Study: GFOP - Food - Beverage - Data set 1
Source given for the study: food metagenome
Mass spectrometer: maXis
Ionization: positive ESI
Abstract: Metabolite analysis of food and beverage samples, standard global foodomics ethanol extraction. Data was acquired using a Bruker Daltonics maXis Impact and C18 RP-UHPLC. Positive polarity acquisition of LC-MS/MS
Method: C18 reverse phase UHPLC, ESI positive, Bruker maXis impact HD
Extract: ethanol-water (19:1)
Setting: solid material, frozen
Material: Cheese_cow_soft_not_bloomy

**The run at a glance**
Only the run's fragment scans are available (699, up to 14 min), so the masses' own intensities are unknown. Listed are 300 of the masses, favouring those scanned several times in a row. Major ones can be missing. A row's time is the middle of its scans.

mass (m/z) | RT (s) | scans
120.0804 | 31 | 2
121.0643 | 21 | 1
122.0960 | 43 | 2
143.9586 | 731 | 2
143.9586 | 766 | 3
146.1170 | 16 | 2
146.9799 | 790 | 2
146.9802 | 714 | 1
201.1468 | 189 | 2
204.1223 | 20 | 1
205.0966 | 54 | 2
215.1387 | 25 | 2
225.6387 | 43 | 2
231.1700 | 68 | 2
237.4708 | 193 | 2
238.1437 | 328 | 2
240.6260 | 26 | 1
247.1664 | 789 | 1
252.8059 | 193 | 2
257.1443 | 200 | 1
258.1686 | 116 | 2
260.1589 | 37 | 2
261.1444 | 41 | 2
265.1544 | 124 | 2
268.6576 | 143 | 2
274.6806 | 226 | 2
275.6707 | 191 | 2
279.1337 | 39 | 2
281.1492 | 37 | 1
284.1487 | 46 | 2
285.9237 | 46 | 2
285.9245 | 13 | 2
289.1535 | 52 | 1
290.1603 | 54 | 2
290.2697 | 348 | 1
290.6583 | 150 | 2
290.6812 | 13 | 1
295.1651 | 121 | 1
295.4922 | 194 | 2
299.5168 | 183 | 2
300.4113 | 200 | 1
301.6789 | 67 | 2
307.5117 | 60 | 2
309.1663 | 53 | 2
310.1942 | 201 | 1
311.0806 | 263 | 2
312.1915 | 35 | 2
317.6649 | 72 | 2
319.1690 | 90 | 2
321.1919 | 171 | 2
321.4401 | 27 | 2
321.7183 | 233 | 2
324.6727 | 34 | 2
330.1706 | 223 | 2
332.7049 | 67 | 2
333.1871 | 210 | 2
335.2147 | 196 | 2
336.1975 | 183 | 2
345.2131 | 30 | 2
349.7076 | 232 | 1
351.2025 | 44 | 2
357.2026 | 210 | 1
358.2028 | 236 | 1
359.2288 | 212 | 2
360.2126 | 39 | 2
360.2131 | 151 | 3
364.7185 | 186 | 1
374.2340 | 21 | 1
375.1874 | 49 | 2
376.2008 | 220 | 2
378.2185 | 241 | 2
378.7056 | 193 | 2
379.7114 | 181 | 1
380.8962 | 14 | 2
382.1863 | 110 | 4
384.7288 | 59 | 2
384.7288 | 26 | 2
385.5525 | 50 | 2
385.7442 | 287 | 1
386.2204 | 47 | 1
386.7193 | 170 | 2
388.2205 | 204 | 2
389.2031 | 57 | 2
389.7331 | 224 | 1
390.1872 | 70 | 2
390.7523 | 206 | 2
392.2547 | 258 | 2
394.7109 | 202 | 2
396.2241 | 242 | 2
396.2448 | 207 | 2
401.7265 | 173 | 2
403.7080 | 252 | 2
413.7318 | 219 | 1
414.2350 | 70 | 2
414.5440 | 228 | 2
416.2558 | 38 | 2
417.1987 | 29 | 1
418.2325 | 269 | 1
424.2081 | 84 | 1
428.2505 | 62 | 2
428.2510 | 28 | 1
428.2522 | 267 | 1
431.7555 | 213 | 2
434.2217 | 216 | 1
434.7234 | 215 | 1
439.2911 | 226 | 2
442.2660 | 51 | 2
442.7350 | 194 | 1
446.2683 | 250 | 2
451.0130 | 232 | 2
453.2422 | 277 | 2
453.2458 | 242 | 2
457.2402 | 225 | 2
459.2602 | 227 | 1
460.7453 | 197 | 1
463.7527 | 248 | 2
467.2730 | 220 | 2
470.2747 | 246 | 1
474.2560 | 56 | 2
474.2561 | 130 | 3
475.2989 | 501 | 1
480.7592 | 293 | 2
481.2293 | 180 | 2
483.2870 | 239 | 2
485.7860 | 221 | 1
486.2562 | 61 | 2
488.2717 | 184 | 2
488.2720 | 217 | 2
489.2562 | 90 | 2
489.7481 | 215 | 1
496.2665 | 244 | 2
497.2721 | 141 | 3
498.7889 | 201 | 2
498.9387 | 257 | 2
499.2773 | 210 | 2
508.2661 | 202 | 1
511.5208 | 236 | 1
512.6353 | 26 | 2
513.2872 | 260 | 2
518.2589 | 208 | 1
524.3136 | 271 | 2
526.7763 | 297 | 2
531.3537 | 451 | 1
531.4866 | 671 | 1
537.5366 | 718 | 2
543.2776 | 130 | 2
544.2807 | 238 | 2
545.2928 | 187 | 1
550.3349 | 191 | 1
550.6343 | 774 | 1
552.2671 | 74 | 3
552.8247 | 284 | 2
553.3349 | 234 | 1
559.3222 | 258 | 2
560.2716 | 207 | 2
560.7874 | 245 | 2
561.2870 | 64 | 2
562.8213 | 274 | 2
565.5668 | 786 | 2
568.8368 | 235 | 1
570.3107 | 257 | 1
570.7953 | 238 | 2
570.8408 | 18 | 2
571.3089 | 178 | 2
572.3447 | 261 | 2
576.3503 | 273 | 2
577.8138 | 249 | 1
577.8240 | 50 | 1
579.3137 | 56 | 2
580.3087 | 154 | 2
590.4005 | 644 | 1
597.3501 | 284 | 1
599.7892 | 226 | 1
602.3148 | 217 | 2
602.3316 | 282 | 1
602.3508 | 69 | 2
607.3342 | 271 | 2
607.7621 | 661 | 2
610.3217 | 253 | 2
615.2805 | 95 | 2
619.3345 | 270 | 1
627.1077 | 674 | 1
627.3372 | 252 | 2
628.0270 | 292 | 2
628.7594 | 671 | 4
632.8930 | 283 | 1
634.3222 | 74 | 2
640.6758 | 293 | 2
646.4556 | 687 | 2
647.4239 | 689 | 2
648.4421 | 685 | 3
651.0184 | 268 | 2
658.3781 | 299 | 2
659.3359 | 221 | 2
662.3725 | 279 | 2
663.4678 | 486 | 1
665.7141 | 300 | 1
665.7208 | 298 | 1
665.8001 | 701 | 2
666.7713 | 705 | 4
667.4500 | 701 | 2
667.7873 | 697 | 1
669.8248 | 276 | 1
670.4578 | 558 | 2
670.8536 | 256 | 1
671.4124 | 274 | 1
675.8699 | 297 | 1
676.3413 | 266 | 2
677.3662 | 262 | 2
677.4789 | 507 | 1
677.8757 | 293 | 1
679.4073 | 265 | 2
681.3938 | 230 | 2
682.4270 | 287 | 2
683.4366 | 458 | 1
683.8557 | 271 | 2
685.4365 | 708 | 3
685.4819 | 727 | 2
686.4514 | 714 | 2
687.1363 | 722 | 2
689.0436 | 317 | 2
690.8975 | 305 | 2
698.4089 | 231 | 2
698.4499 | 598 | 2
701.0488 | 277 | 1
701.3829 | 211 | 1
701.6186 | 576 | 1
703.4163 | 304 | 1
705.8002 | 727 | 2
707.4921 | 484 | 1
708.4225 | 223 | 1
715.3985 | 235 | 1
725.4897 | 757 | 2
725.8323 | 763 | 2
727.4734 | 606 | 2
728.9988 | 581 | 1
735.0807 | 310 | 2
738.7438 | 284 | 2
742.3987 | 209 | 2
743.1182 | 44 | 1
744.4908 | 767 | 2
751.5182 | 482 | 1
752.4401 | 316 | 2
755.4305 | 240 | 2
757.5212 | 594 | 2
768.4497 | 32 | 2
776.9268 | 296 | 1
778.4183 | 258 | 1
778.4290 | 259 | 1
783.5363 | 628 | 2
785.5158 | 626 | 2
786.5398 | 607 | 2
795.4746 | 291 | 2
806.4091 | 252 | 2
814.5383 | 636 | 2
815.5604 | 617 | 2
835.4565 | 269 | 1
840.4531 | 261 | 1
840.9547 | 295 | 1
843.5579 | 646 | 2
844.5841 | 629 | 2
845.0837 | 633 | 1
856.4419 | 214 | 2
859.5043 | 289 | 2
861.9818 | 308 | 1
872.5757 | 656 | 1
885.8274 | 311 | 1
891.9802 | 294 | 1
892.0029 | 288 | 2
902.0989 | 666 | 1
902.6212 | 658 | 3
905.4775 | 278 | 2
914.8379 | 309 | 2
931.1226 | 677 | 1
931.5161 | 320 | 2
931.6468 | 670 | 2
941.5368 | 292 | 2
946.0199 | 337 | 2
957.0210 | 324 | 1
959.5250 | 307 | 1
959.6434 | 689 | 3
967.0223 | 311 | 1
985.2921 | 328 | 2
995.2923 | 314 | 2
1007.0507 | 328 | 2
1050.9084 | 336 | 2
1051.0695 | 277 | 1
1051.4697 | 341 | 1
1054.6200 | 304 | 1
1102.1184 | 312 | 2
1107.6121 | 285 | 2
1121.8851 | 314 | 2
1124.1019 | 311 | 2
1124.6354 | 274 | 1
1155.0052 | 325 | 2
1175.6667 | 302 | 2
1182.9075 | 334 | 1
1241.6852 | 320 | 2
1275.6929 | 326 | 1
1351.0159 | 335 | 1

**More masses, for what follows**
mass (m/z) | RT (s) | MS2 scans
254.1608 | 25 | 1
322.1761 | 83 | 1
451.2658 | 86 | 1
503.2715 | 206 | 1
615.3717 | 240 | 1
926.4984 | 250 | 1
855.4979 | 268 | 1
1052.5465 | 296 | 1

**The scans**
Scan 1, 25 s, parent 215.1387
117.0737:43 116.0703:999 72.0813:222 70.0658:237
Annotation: Putatively Valylproline (C10H18N2O3, [M+H]+): CC(C)C(N)C(=O)N1CCCC1C(=O)O Regioisomers cannot be ruled out by MS2. (Carboxylic acids and derivatives).
Fragment ions: m/z 116.0703 C5H10NO2+ from *N1CCCC1C(=O)O; m/z 72.0813 C4H10N+ valine immonium; m/z 70.0658 C4H8N+ pyrrolinium (proline/pyrrolidine immonium)

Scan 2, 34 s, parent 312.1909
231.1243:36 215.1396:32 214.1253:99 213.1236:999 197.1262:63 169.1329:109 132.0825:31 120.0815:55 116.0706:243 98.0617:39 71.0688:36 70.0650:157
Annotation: Val-pro-pro, CC(C)C(N)C(=O)N1CCCC1C(=O)N1CCCC1C(=O)O or a close isomer (C15H25N3O4, [M+H]+). Estimated probability 0.99. Class: Polypeptides.
Fragment ions: m/z 213.1236 C10H17N2O3+ (loss of C5H9NO); m/z 169.1329 C9H17N2O+; m/z 116.0706 C5H10NO2+; m/z 70.0650 C4H8N+

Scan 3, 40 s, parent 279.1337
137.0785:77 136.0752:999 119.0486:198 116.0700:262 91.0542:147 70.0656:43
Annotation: C14H18N2O4, seen as [M+H]+. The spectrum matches tyrosyl-proline, NC(Cc1ccc(O)cc1)C(=O)N1CCCC1C(=O)O (MSI level 2).
Fragment ions: m/z 136.0752 C8H10NO+ tyrosine immonium; m/z 119.0486 C8H7O+; m/z 116.0700 C5H10NO2+ from *N1CCCC1C(=O)O; m/z 91.0542 C7H7+ benzyl/tropylium; m/z 70.0656 C4H8N+ pyrrolinium (proline/pyrrolidine immonium)

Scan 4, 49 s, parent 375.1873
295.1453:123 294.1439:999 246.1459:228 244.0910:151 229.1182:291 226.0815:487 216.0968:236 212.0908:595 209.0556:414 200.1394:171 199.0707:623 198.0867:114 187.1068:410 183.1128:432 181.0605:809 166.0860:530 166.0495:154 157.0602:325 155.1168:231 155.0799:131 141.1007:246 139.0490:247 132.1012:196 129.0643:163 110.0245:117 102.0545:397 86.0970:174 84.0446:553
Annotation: Tentatively Glu-Asn-Leu, CC(C)CC(NC(=O)C(CC(N)=O)NC(=O)C(N)CCC(=O)O)C(=O)O or a related isomer (C15H26N4O7, [M+H]+). Estimated probability 0.51.
Fragment ions: m/z 294.1439 C14H20N3O4+; m/z 244.0910 C9H14N3O5+; m/z 229.1182 C10H17N2O4+; m/z 226.0815 C9H12N3O4+; m/z 216.0968 C8H14N3O4+; m/z 212.0908 C10H14NO4+; m/z 200.1394 C9H18N3O2+; m/z 199.0707 C8H11N2O4+; m/z 198.0867 C8H12N3O3+; m/z 187.1068 C8H15N2O3+; m/z 183.1128 C9H15N2O2+; m/z 181.0605 C8H9N2O3+; m/z 166.0860 C9H12NO2+; m/z 166.0495 C8H8NO3+; m/z 157.0602 C6H9N2O3+; m/z 155.1168 C8H15N2O+; m/z 139.0490 C6H7N2O2+; m/z 132.1012 C6H14NO2+; m/z 102.0545 C4H8NO2+; m/z 86.0970 C5H12N+; m/z 84.0446 C4H6NO+
Candidates for C15H26N4O7 [M+H]+, with the chance of each: 21% Glu-Asn-Leu, CC(C)CC(NC(=O)C(CC(N)=O)NC(=O)C(N)CCC(=O)O)C(=O)O; 7% Glu-Asn-Ile, CCC(C)C(NC(=O)C(CC(N)=O)NC(=O)C(N)CCC(=O)O)C(=O)O; 72% something else

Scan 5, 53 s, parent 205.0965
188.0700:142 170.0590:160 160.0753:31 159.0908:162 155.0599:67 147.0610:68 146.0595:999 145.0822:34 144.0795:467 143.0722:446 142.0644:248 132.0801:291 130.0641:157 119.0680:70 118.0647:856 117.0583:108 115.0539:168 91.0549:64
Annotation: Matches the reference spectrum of Tryptophan. Formula C11H12N2O2, ion [M+H]+, structure NC(Cc1c[nH]c2ccccc12)C(=O)O. Isomers are not excluded.
Fragment ions: m/z 188.0700 C11H10NO2+ (loss of NH3); m/z 170.0590 C11H8NO+ (loss of H2O + NH3); m/z 159.0908 C10H11N2+ tryptophan immonium; m/z 146.0595 C9H8NO+ (loss of C2H5NO); m/z 144.0795 C10H10N+ (loss of CH3NO2); m/z 143.0722 C10H9N+•; m/z 142.0644 C10H8N+ (loss of CH5NO2); m/z 132.0801 C9H10N+ from *Cc1c[nH]c2ccccc12; m/z 130.0641 C9H8N+ indolylmethyl (quinolinium); m/z 118.0647 C8H8N+ from *c1c[nH]c2ccccc12; m/z 115.0539 C9H7+ (loss of C2H6N2O2); m/z 91.0549 C7H7+

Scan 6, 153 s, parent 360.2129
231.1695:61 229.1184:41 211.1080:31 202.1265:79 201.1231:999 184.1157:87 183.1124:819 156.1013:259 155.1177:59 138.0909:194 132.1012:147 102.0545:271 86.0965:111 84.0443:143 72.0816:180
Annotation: Tentatively Glu-Val-Leu, CC(C)CC(NC(=O)C(NC(=O)C(N)CCC(=O)O)C(C)C)C(=O)O or a related isomer (C16H29N3O6, [M+H]+). Estimated probability 0.52.
Fragment ions: m/z 231.1695 C11H23N2O3+; m/z 229.1184 C10H17N2O4+; m/z 201.1231 C9H17N2O3+; m/z 183.1124 C9H15N2O2+; m/z 156.1013 C8H14NO2+; m/z 155.1177 C8H15N2O+; m/z 138.0909 C8H12NO+; m/z 132.1012 C6H14NO2+; m/z 102.0545 C4H8NO2+; m/z 86.0965 C5H12N+; m/z 84.0443 C4H6NO+
Candidates for C16H29N3O6 [M+H]+, with the chance of each: 32% Glu-Val-Leu, CC(C)CC(NC(=O)C(NC(=O)C(N)CCC(=O)O)C(C)C)C(=O)O; 11% Glu-Val-Ile, CCC(C)C(NC(=O)C(NC(=O)C(N)CCC(=O)O)C(C)C)C(=O)O; 57% something else

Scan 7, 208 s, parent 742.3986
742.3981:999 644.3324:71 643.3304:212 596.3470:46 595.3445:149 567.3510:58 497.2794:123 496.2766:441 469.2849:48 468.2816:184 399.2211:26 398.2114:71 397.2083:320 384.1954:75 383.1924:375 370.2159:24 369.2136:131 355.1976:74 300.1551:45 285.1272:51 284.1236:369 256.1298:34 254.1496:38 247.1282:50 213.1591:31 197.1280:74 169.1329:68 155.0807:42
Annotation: Tentatively CCC(C)C(NC(=O)C(CCC(=O)O)NC(=O)CNC(=O)C1CCCN1C(=O)C(N)C(C)C)C(=O)NC(C(=O)NC(CCC(=O)O)C(=O)O)C(C)C or a related isomer (C33H55N7O12, [M+H]+). Estimated probability 0.62.
Fragment ions: m/z 742.3981 C33H56N7O12+ (precursor); m/z 383.1924 C17H27N4O6+; m/z 355.1976 C16H27N4O5+; m/z 254.1496 C12H20N3O3+; m/z 213.1591 C11H21N2O2+; m/z 197.1280 C10H17N2O2+; m/z 169.1329 C9H17N2O+; m/z 155.0807 C7H11N2O2+

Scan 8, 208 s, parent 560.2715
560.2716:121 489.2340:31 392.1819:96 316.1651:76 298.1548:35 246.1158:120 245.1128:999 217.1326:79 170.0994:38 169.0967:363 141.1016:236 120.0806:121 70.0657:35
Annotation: Likely CC(N)C(=O)N1CCCC1C(=O)NC(Cc1ccccc1)C(=O)N1CCCC1C(=O)NC(CCC(=O)O)C(=O)O or a close isomer (C27H37N5O8, [M+H]+). Estimated probability 0.78.
Fragment ions: m/z 560.2716 C27H38N5O8+ (precursor); m/z 316.1651 C17H22N3O3+; m/z 245.1128 C10H17N2O5+; m/z 217.1326 C13H17N2O+; m/z 169.0967 C8H13N2O2+; m/z 141.1016 C7H13N2O+; m/z 120.0806 C8H10N+

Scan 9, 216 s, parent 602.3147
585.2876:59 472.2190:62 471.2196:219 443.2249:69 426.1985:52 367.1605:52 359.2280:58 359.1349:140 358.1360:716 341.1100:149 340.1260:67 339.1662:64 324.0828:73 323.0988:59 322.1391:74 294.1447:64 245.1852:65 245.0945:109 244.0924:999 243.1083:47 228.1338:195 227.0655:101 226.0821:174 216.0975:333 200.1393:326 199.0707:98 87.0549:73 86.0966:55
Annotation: Tentatively CC(C)CC(NC(=O)C(CC(C)C)NC(=O)C(CC(N)=O)NC(=O)C(CCC(=O)O)NC(=O)C(N)CC(N)=O)C(=O)O or a related isomer (C25H43N7O10, [M+H]+). Estimated probability 0.52.
Fragment ions: m/z 585.2876 C25H41N6O10+ (loss of NH3); m/z 472.2190 C23H30N5O6+; m/z 359.2280 C16H31N4O5+; m/z 339.1662 C15H23N4O5+; m/z 323.0988 C13H15N4O6+; m/z 245.1852 C12H25N2O3+; m/z 243.1083 C9H15N4O4+; m/z 228.1338 C10H18N3O3+; m/z 227.0655 C9H11N2O5+; m/z 200.1393 C9H18N3O2+; m/z 199.0707 C8H11N2O4+; m/z 87.0549 C3H7N2O+; m/z 86.0966 C5H12N+
Candidates for C25H43N7O10 [M+H]+, with the chance of each: 18% CC(C)CC(NC(=O)C(CC(C)C)NC(=O)C(CC(N)=O)NC(=O)C(CCC(=O)O)NC(=O)C(N)CC(N)=O)C(=O)O; 3% CCC(C)C(NC(=O)C(CC(N)=O)NC(=O)C(CCC(=O)O)NC(=O)C(N)CC(N)=O)C(=O)NC(CC(C)C)C(=O)O (in silico); 79% something else

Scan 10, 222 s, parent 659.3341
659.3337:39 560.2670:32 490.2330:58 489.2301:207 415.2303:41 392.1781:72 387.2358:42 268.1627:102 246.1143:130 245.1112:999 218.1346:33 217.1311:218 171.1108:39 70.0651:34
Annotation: Likely CC(NC(=O)C(N)C(C)C)C(=O)N1CCCC1C(=O)NC(Cc1ccccc1)C(=O)N1CCCC1C(=O)NC(CCC(=O)O)C(=O)O or a close isomer (C32H46N6O9, [M+H]+). Estimated probability 0.80. Class: Carboxylic acids and derivatives.
Fragment ions: m/z 659.3337 C32H47N6O9+ (precursor); m/z 489.2301 C19H33N6O9+

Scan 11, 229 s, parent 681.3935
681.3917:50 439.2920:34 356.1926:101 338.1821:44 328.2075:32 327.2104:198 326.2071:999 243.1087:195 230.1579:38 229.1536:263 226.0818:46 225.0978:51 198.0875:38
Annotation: Tentatively CCC(C)C(NC(=O)C(CC(N)=O)NC(=O)C(N)CCC(N)=O)C(=O)N1CCCC1C(=O)N1CCCC1C(=O)NC(CC(C)C)C(=O)O or a related isomer (C31H52N8O9, [M+H]+). Estimated probability 0.51. Class: Polypeptides.
Fragment ions: m/z 681.3917 C31H53N8O9+ (precursor); m/z 356.1926 C15H26N5O5+; m/z 338.1821 C15H24N5O4+; m/z 229.1536 C11H21N2O3+; m/z 225.0978 C9H13N4O3+
Candidates for C31H52N8O9 [M+H]+, with the chance of each: 15% CCC(C)C(NC(=O)C(CC(N)=O)NC(=O)C(N)CCC(N)=O)C(=O)N1CCCC1C(=O)N1CCCC1C(=O)NC(CC(C)C)C(=O)O; 85% something else

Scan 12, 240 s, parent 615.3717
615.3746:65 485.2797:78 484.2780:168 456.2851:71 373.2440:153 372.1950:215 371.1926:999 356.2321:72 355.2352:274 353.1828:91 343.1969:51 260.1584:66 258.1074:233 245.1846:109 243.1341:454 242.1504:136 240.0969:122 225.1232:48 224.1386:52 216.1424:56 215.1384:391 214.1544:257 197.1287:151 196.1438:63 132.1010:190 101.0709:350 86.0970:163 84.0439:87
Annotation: Tentatively CC(C)CC(N)C(=O)NC(CCC(=O)O)C(=O)NC(CCC(N)=O)C(=O)NC(CC(C)C)C(=O)NC(CC(C)C)C(=O)O or a related isomer (C28H50N6O9, [M+H]+). Estimated probability 0.51.
Fragment ions: m/z 615.3746 C28H51N6O9+ (precursor); m/z 484.2780 C27H38N3O5+; m/z 456.2851 C26H38N3O4+; m/z 373.2440 C17H33N4O5+; m/z 371.1926 C16H27N4O6+; m/z 355.2352 C19H33NO5+•; m/z 258.1074 C10H16N3O5+; m/z 245.1846 C12H25N2O3+; m/z 240.0969 C10H14N3O4+; m/z 225.1232 C11H17N2O3+; m/z 224.1386 C11H18N3O2+; m/z 215.1384 C10H19N2O3+; m/z 214.1544 C10H20N3O2+; m/z 197.1287 C10H17N2O2+; m/z 196.1438 C10H18N3O+; m/z 132.1010 C6H14NO2+; m/z 101.0709 C4H9N2O+; m/z 86.0970 C5H12N+; m/z 84.0439 C4H6NO+
Candidates for C28H50N6O9 [M+H]+, with the chance of each: 21% CC(C)CC(N)C(=O)NC(CCC(=O)O)C(=O)NC(CCC(N)=O)C(=O)NC(CC(C)C)C(=O)NC(CC(C)C)C(=O)O; 79% something else

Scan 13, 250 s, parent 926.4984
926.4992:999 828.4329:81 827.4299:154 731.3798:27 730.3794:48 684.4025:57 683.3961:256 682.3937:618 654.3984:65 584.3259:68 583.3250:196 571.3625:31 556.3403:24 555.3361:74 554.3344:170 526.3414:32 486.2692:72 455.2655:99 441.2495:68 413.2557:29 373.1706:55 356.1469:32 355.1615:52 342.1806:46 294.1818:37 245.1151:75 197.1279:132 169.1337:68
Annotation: Tentatively CCC(C)C(NC(=O)C(Cc1ccccc1)NC(=O)C1CCCN1C(=O)C1CCCN1C(=O)C(N)C(C)C)C(=O)NC(CCC(N)=O)C(=O)N1CCCC1C(=O)NC(CCC(=O)O)C(=O)O or a related isomer (C45H67N9O12, [M+H]+). Estimated probability 0.50.
Fragment ions: m/z 926.4992 C45H68N9O12+ (precursor); m/z 828.4329 C42H62N5O12+ (loss of C3H6N4); m/z 342.1806 C19H24N3O3+; m/z 197.1279 C10H17N2O2+; m/z 169.1337 C9H17N2O+

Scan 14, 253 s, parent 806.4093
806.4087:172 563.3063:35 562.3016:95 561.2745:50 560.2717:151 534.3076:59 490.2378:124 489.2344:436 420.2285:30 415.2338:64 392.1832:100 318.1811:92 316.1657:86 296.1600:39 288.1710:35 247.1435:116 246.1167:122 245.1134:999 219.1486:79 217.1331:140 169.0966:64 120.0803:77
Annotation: Tentatively CC(NC(=O)C(NC(=O)C(N)Cc1ccccc1)C(C)C)C(=O)N1CCCC1C(=O)NC(Cc1ccccc1)C(=O)N1CCCC1C(=O)NC(CCC(=O)O)C(=O)O or a related isomer (C41H55N7O10, [M+H]+). Estimated probability 0.60. Class: Carboxylic acids and derivatives.
Fragment ions: m/z 806.4087 C41H56N7O10+ (precursor); m/z 415.2338 C22H31N4O4+; m/z 318.1811 C17H24N3O3+; m/z 316.1657 C17H22N3O3+; m/z 247.1435 C14H19N2O2+; m/z 219.1486 C13H19N2O+; m/z 217.1331 C13H17N2O+; m/z 169.0966 C8H13N2O2+; m/z 120.0803 C8H10N+

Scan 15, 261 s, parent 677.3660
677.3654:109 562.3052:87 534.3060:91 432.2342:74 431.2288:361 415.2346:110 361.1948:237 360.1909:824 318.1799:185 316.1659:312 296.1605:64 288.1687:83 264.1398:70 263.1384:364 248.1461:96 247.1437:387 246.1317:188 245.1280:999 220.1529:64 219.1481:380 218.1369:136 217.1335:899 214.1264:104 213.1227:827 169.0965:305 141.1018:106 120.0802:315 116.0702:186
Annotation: Likely CC(NC(=O)C(NC(=O)C(N)Cc1ccccc1)C(C)C)C(=O)N1CCCC1C(=O)NC(Cc1ccccc1)C(=O)N1CCCC1C(=O)O or a close isomer (C36H48N6O7, [M+H]+). Estimated probability 0.76. Class: Polypeptides.
Fragment ions: m/z 677.3654 C36H49N6O7+ (precursor); m/z 534.3060 C30H40N5O4+; m/z 431.2288 C22H31N4O5+; m/z 360.1909 C19H26N3O4+; m/z 318.1799 C17H24N3O3+; m/z 296.1605 C14H22N3O4+; m/z 263.1384 C14H19N2O3+; m/z 247.1437 C14H19N2O2+; m/z 245.1280 C14H17N2O2+; m/z 219.1481 C13H19N2O+; m/z 217.1335 C13H17N2O+; m/z 213.1227 C10H17N2O3+; m/z 169.0965 C8H13N2O2+; m/z 141.1018 C7H13N2O+; m/z 120.0802 C8H10N+; m/z 116.0702 C5H10NO2+

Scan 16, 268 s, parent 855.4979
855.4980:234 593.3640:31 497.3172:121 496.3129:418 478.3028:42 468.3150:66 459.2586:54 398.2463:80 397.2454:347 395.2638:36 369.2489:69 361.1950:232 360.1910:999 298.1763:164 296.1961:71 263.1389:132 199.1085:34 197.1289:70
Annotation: Tentatively CC(C)C(NC(=O)C(NC(=O)C1CCCN1C(=O)C(N)C(C)O)C(C)C)C(=O)NC(C(=O)N1CCCC1C(=O)N1CCCC1C(=O)NC(Cc1ccccc1)C(=O)O)C(C)C or a related isomer (C43H66N8O10, [M+H]+). Estimated probability 0.61. Class: Polypeptides.
Fragment ions: m/z 855.4980 C43H67N8O10+ (precursor); m/z 296.1961 C15H26N3O3+; m/z 263.1389 C14H19N2O3+; m/z 197.1289 C10H17N2O2+

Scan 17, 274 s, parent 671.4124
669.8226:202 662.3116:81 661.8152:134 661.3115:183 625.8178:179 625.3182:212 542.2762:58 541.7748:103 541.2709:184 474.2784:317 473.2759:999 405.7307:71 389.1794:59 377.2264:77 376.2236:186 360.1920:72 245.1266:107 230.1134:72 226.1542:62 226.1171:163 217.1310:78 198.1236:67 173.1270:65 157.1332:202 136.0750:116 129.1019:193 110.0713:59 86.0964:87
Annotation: Tentatively CC(C)CC(NC(=O)C(Cc1ccccc1)NC(=O)C1CCCN1C(=O)C1CCCN1C(=O)C(NC(=O)C(N)C(C)C)C(C)C)C(=O)O or a related isomer (C35H54N6O7, [M+H]+). Estimated probability 0.51. Class: Polypeptides.
Fragment ions: m/z 389.1794 C19H25N4O5+; m/z 230.1134 C9H16N3O4+; m/z 226.1542 C11H20N3O2+; m/z 226.1171 C10H16N3O3+; m/z 198.1236 C9H16N3O2+; m/z 157.1332 C8H17N2O+; m/z 136.0750 C8H10NO+; m/z 129.1019 C6H13N2O+; m/z 110.0713 C5H8N3+; m/z 86.0964 C5H12N+
Candidates for C35H54N6O7 [M+H]+, with the chance of each: 35% CC(C)CC(NC(=O)C(Cc1ccccc1)NC(=O)C1CCCN1C(=O)C1CCCN1C(=O)C(NC(=O)C(N)C(C)C)C(C)C)C(=O)O; 7% CCC(C)C(NC(=O)C(Cc1ccccc1)NC(=O)C1CCCN1C(=O)C1CCCN1C(=O)C(NC(=O)C(N)C(C)C)C(C)C)C(=O)O (in silico); 58% something else

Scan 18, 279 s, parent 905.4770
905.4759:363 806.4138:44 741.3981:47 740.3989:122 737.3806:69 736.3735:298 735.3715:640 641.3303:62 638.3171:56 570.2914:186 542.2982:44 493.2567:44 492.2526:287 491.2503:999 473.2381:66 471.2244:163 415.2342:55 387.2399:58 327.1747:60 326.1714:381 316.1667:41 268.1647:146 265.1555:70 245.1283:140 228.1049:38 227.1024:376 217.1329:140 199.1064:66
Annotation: Likely CC(NC(=O)C(N)C(C)C)C(=O)N1CCCC1C(=O)NC(Cc1ccccc1)C(=O)N1CCCC1C(=O)NC(CCC(=O)O)C(=O)NC(C(=O)NC(Cc1ccccc1)C(=O)O)C(C)C or a close isomer (C46H64N8O11, [M+H]+). Estimated probability 0.78.
Fragment ions: m/z 905.4759 C46H65N8O11+ (precursor); m/z 268.1647 C13H22N3O3+; m/z 245.1283 C14H17N2O2+; m/z 217.1329 C13H17N2O+; m/z 199.1064 C9H15N2O3+

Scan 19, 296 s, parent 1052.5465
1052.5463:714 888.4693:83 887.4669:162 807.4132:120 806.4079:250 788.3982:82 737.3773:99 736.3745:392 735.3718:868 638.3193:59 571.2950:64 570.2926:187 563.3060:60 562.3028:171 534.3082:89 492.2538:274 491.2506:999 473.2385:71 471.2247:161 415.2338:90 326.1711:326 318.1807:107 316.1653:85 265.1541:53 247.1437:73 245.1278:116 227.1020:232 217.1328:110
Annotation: Tentatively CC(NC(=O)C(NC(=O)C(N)Cc1ccccc1)C(C)C)C(=O)N1CCCC1C(=O)NC(Cc1ccccc1)C(=O)N1CCCC1C(=O)NC(CCC(=O)O)C(=O)NC(C(=O)NC(Cc1ccccc1)C(=O)O)C(C)C or a related isomer (C55H73N9O12, [M+H]+). Estimated probability 0.67. Class: Carboxylic acids and derivatives.
Fragment ions: m/z 1052.5463 C55H74N9O12+ (precursor); m/z 318.1807 C17H24N3O3+; m/z 316.1653 C17H22N3O3+; m/z 265.1541 C14H21N2O3+; m/z 247.1437 C14H19N2O2+; m/z 245.1278 C14H17N2O2+; m/z 227.1020 C10H15N2O4+; m/z 217.1328 C13H17N2O+

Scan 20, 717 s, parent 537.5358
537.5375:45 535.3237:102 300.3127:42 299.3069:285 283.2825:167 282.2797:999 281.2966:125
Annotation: Tentatively N-[2-(hexadecanoylamino)ethyl]hexadecanamide, CCCCCCCCCCCCCCCC(=O)NCCNC(=O)CCCCCCCCCCCCCCC or a related isomer (C34H68N2O2, [M+H]+). This scan alone may not settle the call. Estimated probability 0.61.
Fragment ions: m/z 537.5375 C34H69N2O2+ (precursor); m/z 282.2797 C18H36NO+

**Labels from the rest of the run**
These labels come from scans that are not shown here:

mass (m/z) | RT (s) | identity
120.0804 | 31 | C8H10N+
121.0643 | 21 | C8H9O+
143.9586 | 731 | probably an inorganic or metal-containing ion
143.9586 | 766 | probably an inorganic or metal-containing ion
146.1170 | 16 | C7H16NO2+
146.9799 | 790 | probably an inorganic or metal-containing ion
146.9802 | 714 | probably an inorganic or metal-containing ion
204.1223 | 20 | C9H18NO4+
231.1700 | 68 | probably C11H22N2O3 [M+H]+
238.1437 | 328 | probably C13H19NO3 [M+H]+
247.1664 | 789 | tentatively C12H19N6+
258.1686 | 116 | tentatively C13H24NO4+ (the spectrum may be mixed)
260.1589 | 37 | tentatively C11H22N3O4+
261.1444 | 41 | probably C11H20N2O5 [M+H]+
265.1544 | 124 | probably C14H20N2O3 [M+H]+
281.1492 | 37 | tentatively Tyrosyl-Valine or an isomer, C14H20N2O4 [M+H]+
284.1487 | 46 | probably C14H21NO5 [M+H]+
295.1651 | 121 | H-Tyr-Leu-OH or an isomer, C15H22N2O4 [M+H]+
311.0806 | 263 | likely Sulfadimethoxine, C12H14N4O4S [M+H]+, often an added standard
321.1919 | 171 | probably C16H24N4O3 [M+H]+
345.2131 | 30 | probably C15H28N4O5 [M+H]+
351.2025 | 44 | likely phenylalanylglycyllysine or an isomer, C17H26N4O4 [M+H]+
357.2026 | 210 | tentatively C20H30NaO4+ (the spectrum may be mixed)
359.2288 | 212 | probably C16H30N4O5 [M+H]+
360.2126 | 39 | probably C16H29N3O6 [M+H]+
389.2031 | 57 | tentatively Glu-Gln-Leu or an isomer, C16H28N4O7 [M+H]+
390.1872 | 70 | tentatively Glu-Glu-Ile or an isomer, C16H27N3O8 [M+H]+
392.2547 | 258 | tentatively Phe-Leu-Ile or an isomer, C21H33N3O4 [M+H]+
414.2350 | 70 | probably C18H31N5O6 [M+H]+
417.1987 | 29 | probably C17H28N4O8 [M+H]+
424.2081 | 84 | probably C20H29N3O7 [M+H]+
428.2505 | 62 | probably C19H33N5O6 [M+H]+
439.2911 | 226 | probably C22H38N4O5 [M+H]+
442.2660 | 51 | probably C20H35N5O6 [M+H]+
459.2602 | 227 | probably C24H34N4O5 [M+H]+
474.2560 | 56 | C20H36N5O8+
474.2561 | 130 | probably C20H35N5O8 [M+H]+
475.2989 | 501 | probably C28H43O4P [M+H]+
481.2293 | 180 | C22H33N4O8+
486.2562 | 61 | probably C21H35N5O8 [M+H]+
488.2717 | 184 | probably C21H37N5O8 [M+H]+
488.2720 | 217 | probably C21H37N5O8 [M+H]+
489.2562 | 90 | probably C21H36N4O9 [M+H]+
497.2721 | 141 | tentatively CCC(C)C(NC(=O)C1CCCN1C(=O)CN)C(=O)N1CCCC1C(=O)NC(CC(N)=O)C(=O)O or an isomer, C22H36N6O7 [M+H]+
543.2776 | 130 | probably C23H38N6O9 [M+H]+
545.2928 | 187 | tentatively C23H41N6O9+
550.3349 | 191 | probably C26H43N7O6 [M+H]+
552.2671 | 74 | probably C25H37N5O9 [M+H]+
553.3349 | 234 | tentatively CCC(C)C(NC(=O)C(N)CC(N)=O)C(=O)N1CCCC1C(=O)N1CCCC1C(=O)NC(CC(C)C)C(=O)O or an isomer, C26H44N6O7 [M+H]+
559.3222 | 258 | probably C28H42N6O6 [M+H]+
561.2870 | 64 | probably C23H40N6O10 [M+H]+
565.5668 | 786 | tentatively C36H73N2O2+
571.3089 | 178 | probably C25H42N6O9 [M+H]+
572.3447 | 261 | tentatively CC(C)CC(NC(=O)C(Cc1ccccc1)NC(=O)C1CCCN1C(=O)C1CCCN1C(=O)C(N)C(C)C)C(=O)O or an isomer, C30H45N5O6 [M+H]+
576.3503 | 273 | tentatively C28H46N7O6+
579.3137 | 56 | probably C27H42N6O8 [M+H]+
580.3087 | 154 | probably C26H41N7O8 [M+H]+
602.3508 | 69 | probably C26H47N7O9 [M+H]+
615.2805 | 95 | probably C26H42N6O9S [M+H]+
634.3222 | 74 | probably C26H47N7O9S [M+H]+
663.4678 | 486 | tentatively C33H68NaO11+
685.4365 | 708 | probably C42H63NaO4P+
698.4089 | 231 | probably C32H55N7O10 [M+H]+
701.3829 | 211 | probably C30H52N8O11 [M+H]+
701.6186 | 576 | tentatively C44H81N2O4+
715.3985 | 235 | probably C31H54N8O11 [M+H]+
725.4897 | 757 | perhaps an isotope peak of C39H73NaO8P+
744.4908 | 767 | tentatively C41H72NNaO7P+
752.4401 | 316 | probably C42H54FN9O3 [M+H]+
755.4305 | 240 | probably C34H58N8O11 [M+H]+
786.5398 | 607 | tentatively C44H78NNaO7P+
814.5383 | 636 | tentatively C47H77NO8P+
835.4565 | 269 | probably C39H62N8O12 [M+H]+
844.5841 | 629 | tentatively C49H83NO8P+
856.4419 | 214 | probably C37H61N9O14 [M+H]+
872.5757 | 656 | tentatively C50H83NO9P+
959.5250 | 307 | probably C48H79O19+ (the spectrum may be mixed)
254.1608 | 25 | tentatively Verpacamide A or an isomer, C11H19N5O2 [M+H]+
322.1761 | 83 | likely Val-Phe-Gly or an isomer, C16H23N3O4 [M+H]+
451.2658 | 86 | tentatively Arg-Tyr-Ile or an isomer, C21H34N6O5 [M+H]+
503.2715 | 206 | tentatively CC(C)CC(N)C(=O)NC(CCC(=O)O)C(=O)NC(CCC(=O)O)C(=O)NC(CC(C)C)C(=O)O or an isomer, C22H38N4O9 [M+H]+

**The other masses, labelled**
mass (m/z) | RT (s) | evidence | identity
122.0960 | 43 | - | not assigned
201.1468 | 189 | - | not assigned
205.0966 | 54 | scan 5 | putatively Tryptophan, C11H12N2O2 [M+H]+
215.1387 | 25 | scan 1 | putatively Valylproline, C10H18N2O3 [M+H]+
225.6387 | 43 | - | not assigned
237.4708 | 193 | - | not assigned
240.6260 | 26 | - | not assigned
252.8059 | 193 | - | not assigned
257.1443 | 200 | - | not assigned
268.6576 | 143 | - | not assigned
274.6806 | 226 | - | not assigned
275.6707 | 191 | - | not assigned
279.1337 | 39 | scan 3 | putatively tyrosyl-proline, C14H18N2O4 [M+H]+
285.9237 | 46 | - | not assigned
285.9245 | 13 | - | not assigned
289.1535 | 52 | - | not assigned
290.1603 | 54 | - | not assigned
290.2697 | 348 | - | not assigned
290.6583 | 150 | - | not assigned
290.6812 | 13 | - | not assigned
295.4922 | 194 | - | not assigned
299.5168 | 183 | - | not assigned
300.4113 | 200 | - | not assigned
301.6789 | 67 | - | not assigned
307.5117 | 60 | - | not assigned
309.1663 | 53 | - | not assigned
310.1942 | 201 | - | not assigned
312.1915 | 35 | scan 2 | Val-pro-pro or an isomer, C15H25N3O4 [M+H]+
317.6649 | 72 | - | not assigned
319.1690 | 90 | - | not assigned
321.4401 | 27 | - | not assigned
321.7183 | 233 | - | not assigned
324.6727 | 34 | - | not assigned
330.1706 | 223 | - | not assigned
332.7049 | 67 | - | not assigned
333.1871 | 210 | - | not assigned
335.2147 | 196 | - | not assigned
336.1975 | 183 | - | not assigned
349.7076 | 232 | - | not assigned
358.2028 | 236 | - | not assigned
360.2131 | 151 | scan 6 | tentatively Glu-Val-Leu or an isomer, C16H29N3O6 [M+H]+
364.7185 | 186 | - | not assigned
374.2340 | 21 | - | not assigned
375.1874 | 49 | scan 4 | tentatively Glu-Asn-Leu or an isomer, C15H26N4O7 [M+H]+
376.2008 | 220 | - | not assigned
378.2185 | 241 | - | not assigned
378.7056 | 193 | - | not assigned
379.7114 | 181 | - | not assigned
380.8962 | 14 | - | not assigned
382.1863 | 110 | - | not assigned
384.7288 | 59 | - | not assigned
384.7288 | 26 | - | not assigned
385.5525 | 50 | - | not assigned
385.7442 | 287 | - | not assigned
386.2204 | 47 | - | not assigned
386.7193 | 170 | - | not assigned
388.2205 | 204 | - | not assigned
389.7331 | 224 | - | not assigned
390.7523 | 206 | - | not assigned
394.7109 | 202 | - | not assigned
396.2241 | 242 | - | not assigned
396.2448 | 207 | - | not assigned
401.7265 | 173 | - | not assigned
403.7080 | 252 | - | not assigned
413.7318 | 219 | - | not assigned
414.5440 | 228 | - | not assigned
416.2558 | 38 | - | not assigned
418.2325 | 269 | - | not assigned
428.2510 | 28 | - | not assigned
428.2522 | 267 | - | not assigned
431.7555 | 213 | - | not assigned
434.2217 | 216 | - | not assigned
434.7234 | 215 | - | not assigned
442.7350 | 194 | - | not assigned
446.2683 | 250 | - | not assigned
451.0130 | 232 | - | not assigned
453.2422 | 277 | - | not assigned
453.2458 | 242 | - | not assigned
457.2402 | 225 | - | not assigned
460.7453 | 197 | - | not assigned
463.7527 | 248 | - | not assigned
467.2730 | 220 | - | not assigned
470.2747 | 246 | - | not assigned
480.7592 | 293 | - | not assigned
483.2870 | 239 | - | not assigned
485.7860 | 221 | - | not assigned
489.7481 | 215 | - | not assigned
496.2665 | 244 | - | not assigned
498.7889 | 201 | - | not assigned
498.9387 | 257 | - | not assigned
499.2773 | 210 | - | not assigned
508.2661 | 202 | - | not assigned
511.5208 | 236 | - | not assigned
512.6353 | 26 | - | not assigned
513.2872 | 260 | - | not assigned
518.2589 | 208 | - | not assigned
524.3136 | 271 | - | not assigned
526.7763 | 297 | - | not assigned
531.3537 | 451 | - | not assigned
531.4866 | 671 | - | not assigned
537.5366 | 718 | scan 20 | tentatively N-[2-(hexadecanoylamino)ethyl]hexadecanamide or an isomer, C34H68N2O2 [M+H]+, usually a lab contaminant
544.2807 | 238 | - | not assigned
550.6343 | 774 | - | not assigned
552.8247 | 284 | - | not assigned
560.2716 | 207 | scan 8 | likely CC(N)C(=O)N1CCCC1C(=O)NC(Cc1ccccc1)C(=O)N1CCCC1C(=O)NC(CCC(=O)O)C(=O)O or an isomer, C27H37N5O8 [M+H]+
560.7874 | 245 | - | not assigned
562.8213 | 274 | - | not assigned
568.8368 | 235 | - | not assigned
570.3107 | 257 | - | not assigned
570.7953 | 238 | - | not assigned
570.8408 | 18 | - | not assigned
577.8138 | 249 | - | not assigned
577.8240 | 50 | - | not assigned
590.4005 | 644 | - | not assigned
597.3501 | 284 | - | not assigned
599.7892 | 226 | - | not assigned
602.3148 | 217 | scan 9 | tentatively CC(C)CC(NC(=O)C(CC(C)C)NC(=O)C(CC(N)=O)NC(=O)C(CCC(=O)O)NC(=O)C(N)CC(N)=O)C(=O)O or an isomer, C25H43N7O10 [M+H]+
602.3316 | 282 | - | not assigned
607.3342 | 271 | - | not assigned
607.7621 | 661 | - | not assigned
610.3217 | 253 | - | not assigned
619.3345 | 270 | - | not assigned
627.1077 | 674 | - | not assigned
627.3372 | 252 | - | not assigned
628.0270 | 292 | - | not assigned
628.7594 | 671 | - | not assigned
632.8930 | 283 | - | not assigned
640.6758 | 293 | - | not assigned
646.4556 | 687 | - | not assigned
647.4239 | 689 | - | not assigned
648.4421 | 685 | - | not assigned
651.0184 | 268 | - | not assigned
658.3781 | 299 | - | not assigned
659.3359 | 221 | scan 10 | likely CC(NC(=O)C(N)C(C)C)C(=O)N1CCCC1C(=O)NC(Cc1ccccc1)C(=O)N1CCCC1C(=O)NC(CCC(=O)O)C(=O)O or an isomer, C32H46N6O9 [M+H]+
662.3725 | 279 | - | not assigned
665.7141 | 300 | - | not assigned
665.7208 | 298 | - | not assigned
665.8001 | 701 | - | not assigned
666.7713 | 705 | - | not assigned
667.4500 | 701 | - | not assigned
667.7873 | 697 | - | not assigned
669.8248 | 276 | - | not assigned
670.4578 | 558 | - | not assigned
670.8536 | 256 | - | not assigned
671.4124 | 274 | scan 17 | tentatively CC(C)CC(NC(=O)C(Cc1ccccc1)NC(=O)C1CCCN1C(=O)C1CCCN1C(=O)C(NC(=O)C(N)C(C)C)C(C)C)C(=O)O or an isomer, C35H54N6O7 [M+H]+
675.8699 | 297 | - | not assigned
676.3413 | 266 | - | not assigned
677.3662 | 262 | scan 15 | likely CC(NC(=O)C(NC(=O)C(N)Cc1ccccc1)C(C)C)C(=O)N1CCCC1C(=O)NC(Cc1ccccc1)C(=O)N1CCCC1C(=O)O or an isomer, C36H48N6O7 [M+H]+
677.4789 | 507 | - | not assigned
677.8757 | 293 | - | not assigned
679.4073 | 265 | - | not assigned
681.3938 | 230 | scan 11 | tentatively CCC(C)C(NC(=O)C(CC(N)=O)NC(=O)C(N)CCC(N)=O)C(=O)N1CCCC1C(=O)N1CCCC1C(=O)NC(CC(C)C)C(=O)O or an isomer, C31H52N8O9 [M+H]+
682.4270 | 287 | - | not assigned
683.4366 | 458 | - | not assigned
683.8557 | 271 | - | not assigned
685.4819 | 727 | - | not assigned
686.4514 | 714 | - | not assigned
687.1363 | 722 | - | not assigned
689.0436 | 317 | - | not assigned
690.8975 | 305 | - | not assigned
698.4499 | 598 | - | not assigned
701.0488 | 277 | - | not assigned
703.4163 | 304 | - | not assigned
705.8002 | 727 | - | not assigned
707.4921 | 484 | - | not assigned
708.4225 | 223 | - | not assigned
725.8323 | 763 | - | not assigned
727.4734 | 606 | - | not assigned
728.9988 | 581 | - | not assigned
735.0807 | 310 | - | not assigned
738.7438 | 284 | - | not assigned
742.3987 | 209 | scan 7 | tentatively CCC(C)C(NC(=O)C(CCC(=O)O)NC(=O)CNC(=O)C1CCCN1C(=O)C(N)C(C)C)C(=O)NC(C(=O)NC(CCC(=O)O)C(=O)O)C(C)C or an isomer, C33H55N7O12 [M+H]+
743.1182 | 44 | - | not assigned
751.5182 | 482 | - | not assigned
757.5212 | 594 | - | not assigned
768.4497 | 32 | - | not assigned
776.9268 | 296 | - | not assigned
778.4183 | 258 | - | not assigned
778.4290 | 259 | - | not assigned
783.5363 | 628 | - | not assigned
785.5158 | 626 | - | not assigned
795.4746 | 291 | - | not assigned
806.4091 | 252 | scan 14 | tentatively CC(NC(=O)C(NC(=O)C(N)Cc1ccccc1)C(C)C)C(=O)N1CCCC1C(=O)NC(Cc1ccccc1)C(=O)N1CCCC1C(=O)NC(CCC(=O)O)C(=O)O or an isomer, C41H55N7O10 [M+H]+
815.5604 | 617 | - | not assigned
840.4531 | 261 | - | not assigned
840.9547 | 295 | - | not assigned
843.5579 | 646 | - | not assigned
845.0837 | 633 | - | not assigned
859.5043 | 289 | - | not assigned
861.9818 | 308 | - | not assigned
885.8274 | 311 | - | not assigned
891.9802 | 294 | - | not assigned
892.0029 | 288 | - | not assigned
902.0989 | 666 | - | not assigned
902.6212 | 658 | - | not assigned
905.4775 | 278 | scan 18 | likely CC(NC(=O)C(N)C(C)C)C(=O)N1CCCC1C(=O)NC(Cc1ccccc1)C(=O)N1CCCC1C(=O)NC(CCC(=O)O)C(=O)NC(C(=O)NC(Cc1ccccc1)C(=O)O)C(C)C or an isomer, C46H64N8O11 [M+H]+
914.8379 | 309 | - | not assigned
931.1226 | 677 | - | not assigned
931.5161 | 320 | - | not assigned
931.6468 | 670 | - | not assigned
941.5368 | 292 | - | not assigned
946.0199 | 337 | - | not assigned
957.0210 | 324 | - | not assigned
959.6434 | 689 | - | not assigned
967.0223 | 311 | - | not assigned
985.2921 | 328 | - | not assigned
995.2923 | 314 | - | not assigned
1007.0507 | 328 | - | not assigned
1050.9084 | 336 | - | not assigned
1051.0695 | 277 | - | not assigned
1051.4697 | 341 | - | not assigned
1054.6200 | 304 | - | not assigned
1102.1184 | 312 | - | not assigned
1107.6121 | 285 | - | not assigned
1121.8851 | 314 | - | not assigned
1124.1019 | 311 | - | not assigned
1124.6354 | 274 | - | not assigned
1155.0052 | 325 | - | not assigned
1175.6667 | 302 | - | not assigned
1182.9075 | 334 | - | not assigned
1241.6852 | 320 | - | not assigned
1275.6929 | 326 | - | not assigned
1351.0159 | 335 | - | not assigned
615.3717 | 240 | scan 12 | tentatively CC(C)CC(N)C(=O)NC(CCC(=O)O)C(=O)NC(CCC(N)=O)C(=O)NC(CC(C)C)C(=O)NC(CC(C)C)C(=O)O or an isomer, C28H50N6O9 [M+H]+
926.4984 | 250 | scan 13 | tentatively CCC(C)C(NC(=O)C(Cc1ccccc1)NC(=O)C1CCCN1C(=O)C1CCCN1C(=O)C(N)C(C)C)C(=O)NC(CCC(N)=O)C(=O)N1CCCC1C(=O)NC(CCC(=O)O)C(=O)O or an isomer, C45H67N9O12 [M+H]+
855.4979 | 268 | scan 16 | tentatively CC(C)C(NC(=O)C(NC(=O)C1CCCN1C(=O)C(N)C(C)O)C(C)C)C(=O)NC(C(=O)N1CCCC1C(=O)N1CCCC1C(=O)NC(Cc1ccccc1)C(=O)O)C(C)C or an isomer, C43H66N8O10 [M+H]+
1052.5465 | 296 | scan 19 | tentatively CC(NC(=O)C(NC(=O)C(N)Cc1ccccc1)C(C)C)C(=O)N1CCCC1C(=O)NC(Cc1ccccc1)C(=O)N1CCCC1C(=O)NC(CCC(=O)O)C(=O)NC(C(=O)NC(Cc1ccccc1)C(=O)O)C(C)C or an isomer, C55H73N9O12 [M+H]+

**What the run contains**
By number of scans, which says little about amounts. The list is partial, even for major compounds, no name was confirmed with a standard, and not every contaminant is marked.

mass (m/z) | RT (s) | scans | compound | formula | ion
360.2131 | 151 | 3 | tentatively Glu-Val-Leu or an isomer | C16H29N3O6 | [M+H]+
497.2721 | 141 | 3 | tentatively CCC(C)C(NC(=O)C1CCCN1C(=O)CN)C(=O)N1CCCC1C(=O)NC(CC(N)=O)C(=O)O or an isomer | C22H36N6O7 | [M+H]+
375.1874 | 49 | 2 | tentatively Glu-Asn-Leu or an isomer | C15H26N4O7 | [M+H]+
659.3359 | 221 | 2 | likely CC(NC(=O)C(N)C(C)C)C(=O)N1CCCC1C(=O)NC(Cc1ccccc1)C(=O)N1CCCC1C(=O)NC(CCC(=O)O)C(=O)O or an isomer | C32H46N6O9 | [M+H]+
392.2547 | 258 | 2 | tentatively Phe-Leu-Ile or an isomer | C21H33N3O4 | [M+H]+
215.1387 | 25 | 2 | putatively Valylproline | C10H18N2O3 | [M+H]+
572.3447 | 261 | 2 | tentatively CC(C)CC(NC(=O)C(Cc1ccccc1)NC(=O)C1CCCN1C(=O)C1CCCN1C(=O)C(N)C(C)C)C(=O)O or an isomer | C30H45N5O6 | [M+H]+
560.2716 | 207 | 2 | likely CC(N)C(=O)N1CCCC1C(=O)NC(Cc1ccccc1)C(=O)N1CCCC1C(=O)NC(CCC(=O)O)C(=O)O or an isomer | C27H37N5O8 | [M+H]+
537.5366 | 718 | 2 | tentatively N-[2-(hexadecanoylamino)ethyl]hexadecanamide or an isomer, usually a lab contaminant | C34H68N2O2 | [M+H]+
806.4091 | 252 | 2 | tentatively CC(NC(=O)C(NC(=O)C(N)Cc1ccccc1)C(C)C)C(=O)N1CCCC1C(=O)NC(Cc1ccccc1)C(=O)N1CCCC1C(=O)NC(CCC(=O)O)C(=O)O or an isomer | C41H55N7O10 | [M+H]+
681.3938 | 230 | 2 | tentatively CCC(C)C(NC(=O)C(CC(N)=O)NC(=O)C(N)CCC(N)=O)C(=O)N1CCCC1C(=O)N1CCCC1C(=O)NC(CC(C)C)C(=O)O or an isomer | C31H52N8O9 | [M+H]+
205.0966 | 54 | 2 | putatively Tryptophan | C11H12N2O2 | [M+H]+
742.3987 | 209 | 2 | tentatively CCC(C)C(NC(=O)C(CCC(=O)O)NC(=O)CNC(=O)C1CCCN1C(=O)C(N)C(C)C)C(=O)NC(C(=O)NC(CCC(=O)O)C(=O)O)C(C)C or an isomer | C33H55N7O12 | [M+H]+
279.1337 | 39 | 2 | putatively tyrosyl-proline | C14H18N2O4 | [M+H]+
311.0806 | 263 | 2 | likely Sulfadimethoxine, often an added standard | C12H14N4O4S | [M+H]+
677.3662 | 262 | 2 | likely CC(NC(=O)C(NC(=O)C(N)Cc1ccccc1)C(C)C)C(=O)N1CCCC1C(=O)NC(Cc1ccccc1)C(=O)N1CCCC1C(=O)O or an isomer | C36H48N6O7 | [M+H]+
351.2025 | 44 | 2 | likely phenylalanylglycyllysine or an isomer | C17H26N4O4 | [M+H]+
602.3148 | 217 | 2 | tentatively CC(C)CC(NC(=O)C(CC(C)C)NC(=O)C(CC(N)=O)NC(=O)C(CCC(=O)O)NC(=O)C(N)CC(N)=O)C(=O)O or an isomer | C25H43N7O10 | [M+H]+
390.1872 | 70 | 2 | tentatively Glu-Glu-Ile or an isomer | C16H27N3O8 | [M+H]+
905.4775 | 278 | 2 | likely CC(NC(=O)C(N)C(C)C)C(=O)N1CCCC1C(=O)NC(Cc1ccccc1)C(=O)N1CCCC1C(=O)NC(CCC(=O)O)C(=O)NC(C(=O)NC(Cc1ccccc1)C(=O)O)C(C)C or an isomer | C46H64N8O11 | [M+H]+
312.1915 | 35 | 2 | Val-pro-pro or an isomer | C15H25N3O4 | [M+H]+
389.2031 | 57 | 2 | tentatively Glu-Gln-Leu or an isomer | C16H28N4O7 | [M+H]+
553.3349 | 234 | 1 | tentatively CCC(C)C(NC(=O)C(N)CC(N)=O)C(=O)N1CCCC1C(=O)N1CCCC1C(=O)NC(CC(C)C)C(=O)O or an isomer | C26H44N6O7 | [M+H]+
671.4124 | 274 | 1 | tentatively CC(C)CC(NC(=O)C(Cc1ccccc1)NC(=O)C1CCCN1C(=O)C1CCCN1C(=O)C(NC(=O)C(N)C(C)C)C(C)C)C(=O)O or an isomer | C35H54N6O7 | [M+H]+
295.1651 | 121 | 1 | H-Tyr-Leu-OH or an isomer | C15H22N2O4 | [M+H]+
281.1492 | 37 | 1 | tentatively Tyrosyl-Valine or an isomer | C14H20N2O4 | [M+H]+
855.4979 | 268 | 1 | tentatively CC(C)C(NC(=O)C(NC(=O)C1CCCN1C(=O)C(N)C(C)O)C(C)C)C(=O)NC(C(=O)N1CCCC1C(=O)N1CCCC1C(=O)NC(Cc1ccccc1)C(=O)O)C(C)C or an isomer | C43H66N8O10 | [M+H]+
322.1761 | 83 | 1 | likely Val-Phe-Gly or an isomer | C16H23N3O4 | [M+H]+
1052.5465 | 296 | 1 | tentatively CC(NC(=O)C(NC(=O)C(N)Cc1ccccc1)C(C)C)C(=O)N1CCCC1C(=O)NC(Cc1ccccc1)C(=O)N1CCCC1C(=O)NC(CCC(=O)O)C(=O)NC(C(=O)NC(Cc1ccccc1)C(=O)O)C(C)C or an isomer | C55H73N9O12 | [M+H]+
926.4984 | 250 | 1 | tentatively CCC(C)C(NC(=O)C(Cc1ccccc1)NC(=O)C1CCCN1C(=O)C1CCCN1C(=O)C(N)C(C)C)C(=O)NC(CCC(N)=O)C(=O)N1CCCC1C(=O)NC(CCC(=O)O)C(=O)O or an isomer | C45H67N9O12 | [M+H]+
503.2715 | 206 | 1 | tentatively CC(C)CC(N)C(=O)NC(CCC(=O)O)C(=O)NC(CCC(=O)O)C(=O)NC(CC(C)C)C(=O)O or an isomer | C22H38N4O9 | [M+H]+
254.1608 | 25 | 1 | tentatively Verpacamide A or an isomer | C11H19N5O2 | [M+H]+
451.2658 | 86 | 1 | tentatively Arg-Tyr-Ile or an isomer | C21H34N6O5 | [M+H]+
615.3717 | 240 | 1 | tentatively CC(C)CC(N)C(=O)NC(CCC(=O)O)C(=O)NC(CCC(N)=O)C(=O)NC(CC(C)C)C(=O)NC(CC(C)C)C(=O)O or an isomer | C28H50N6O9 | [M+H]+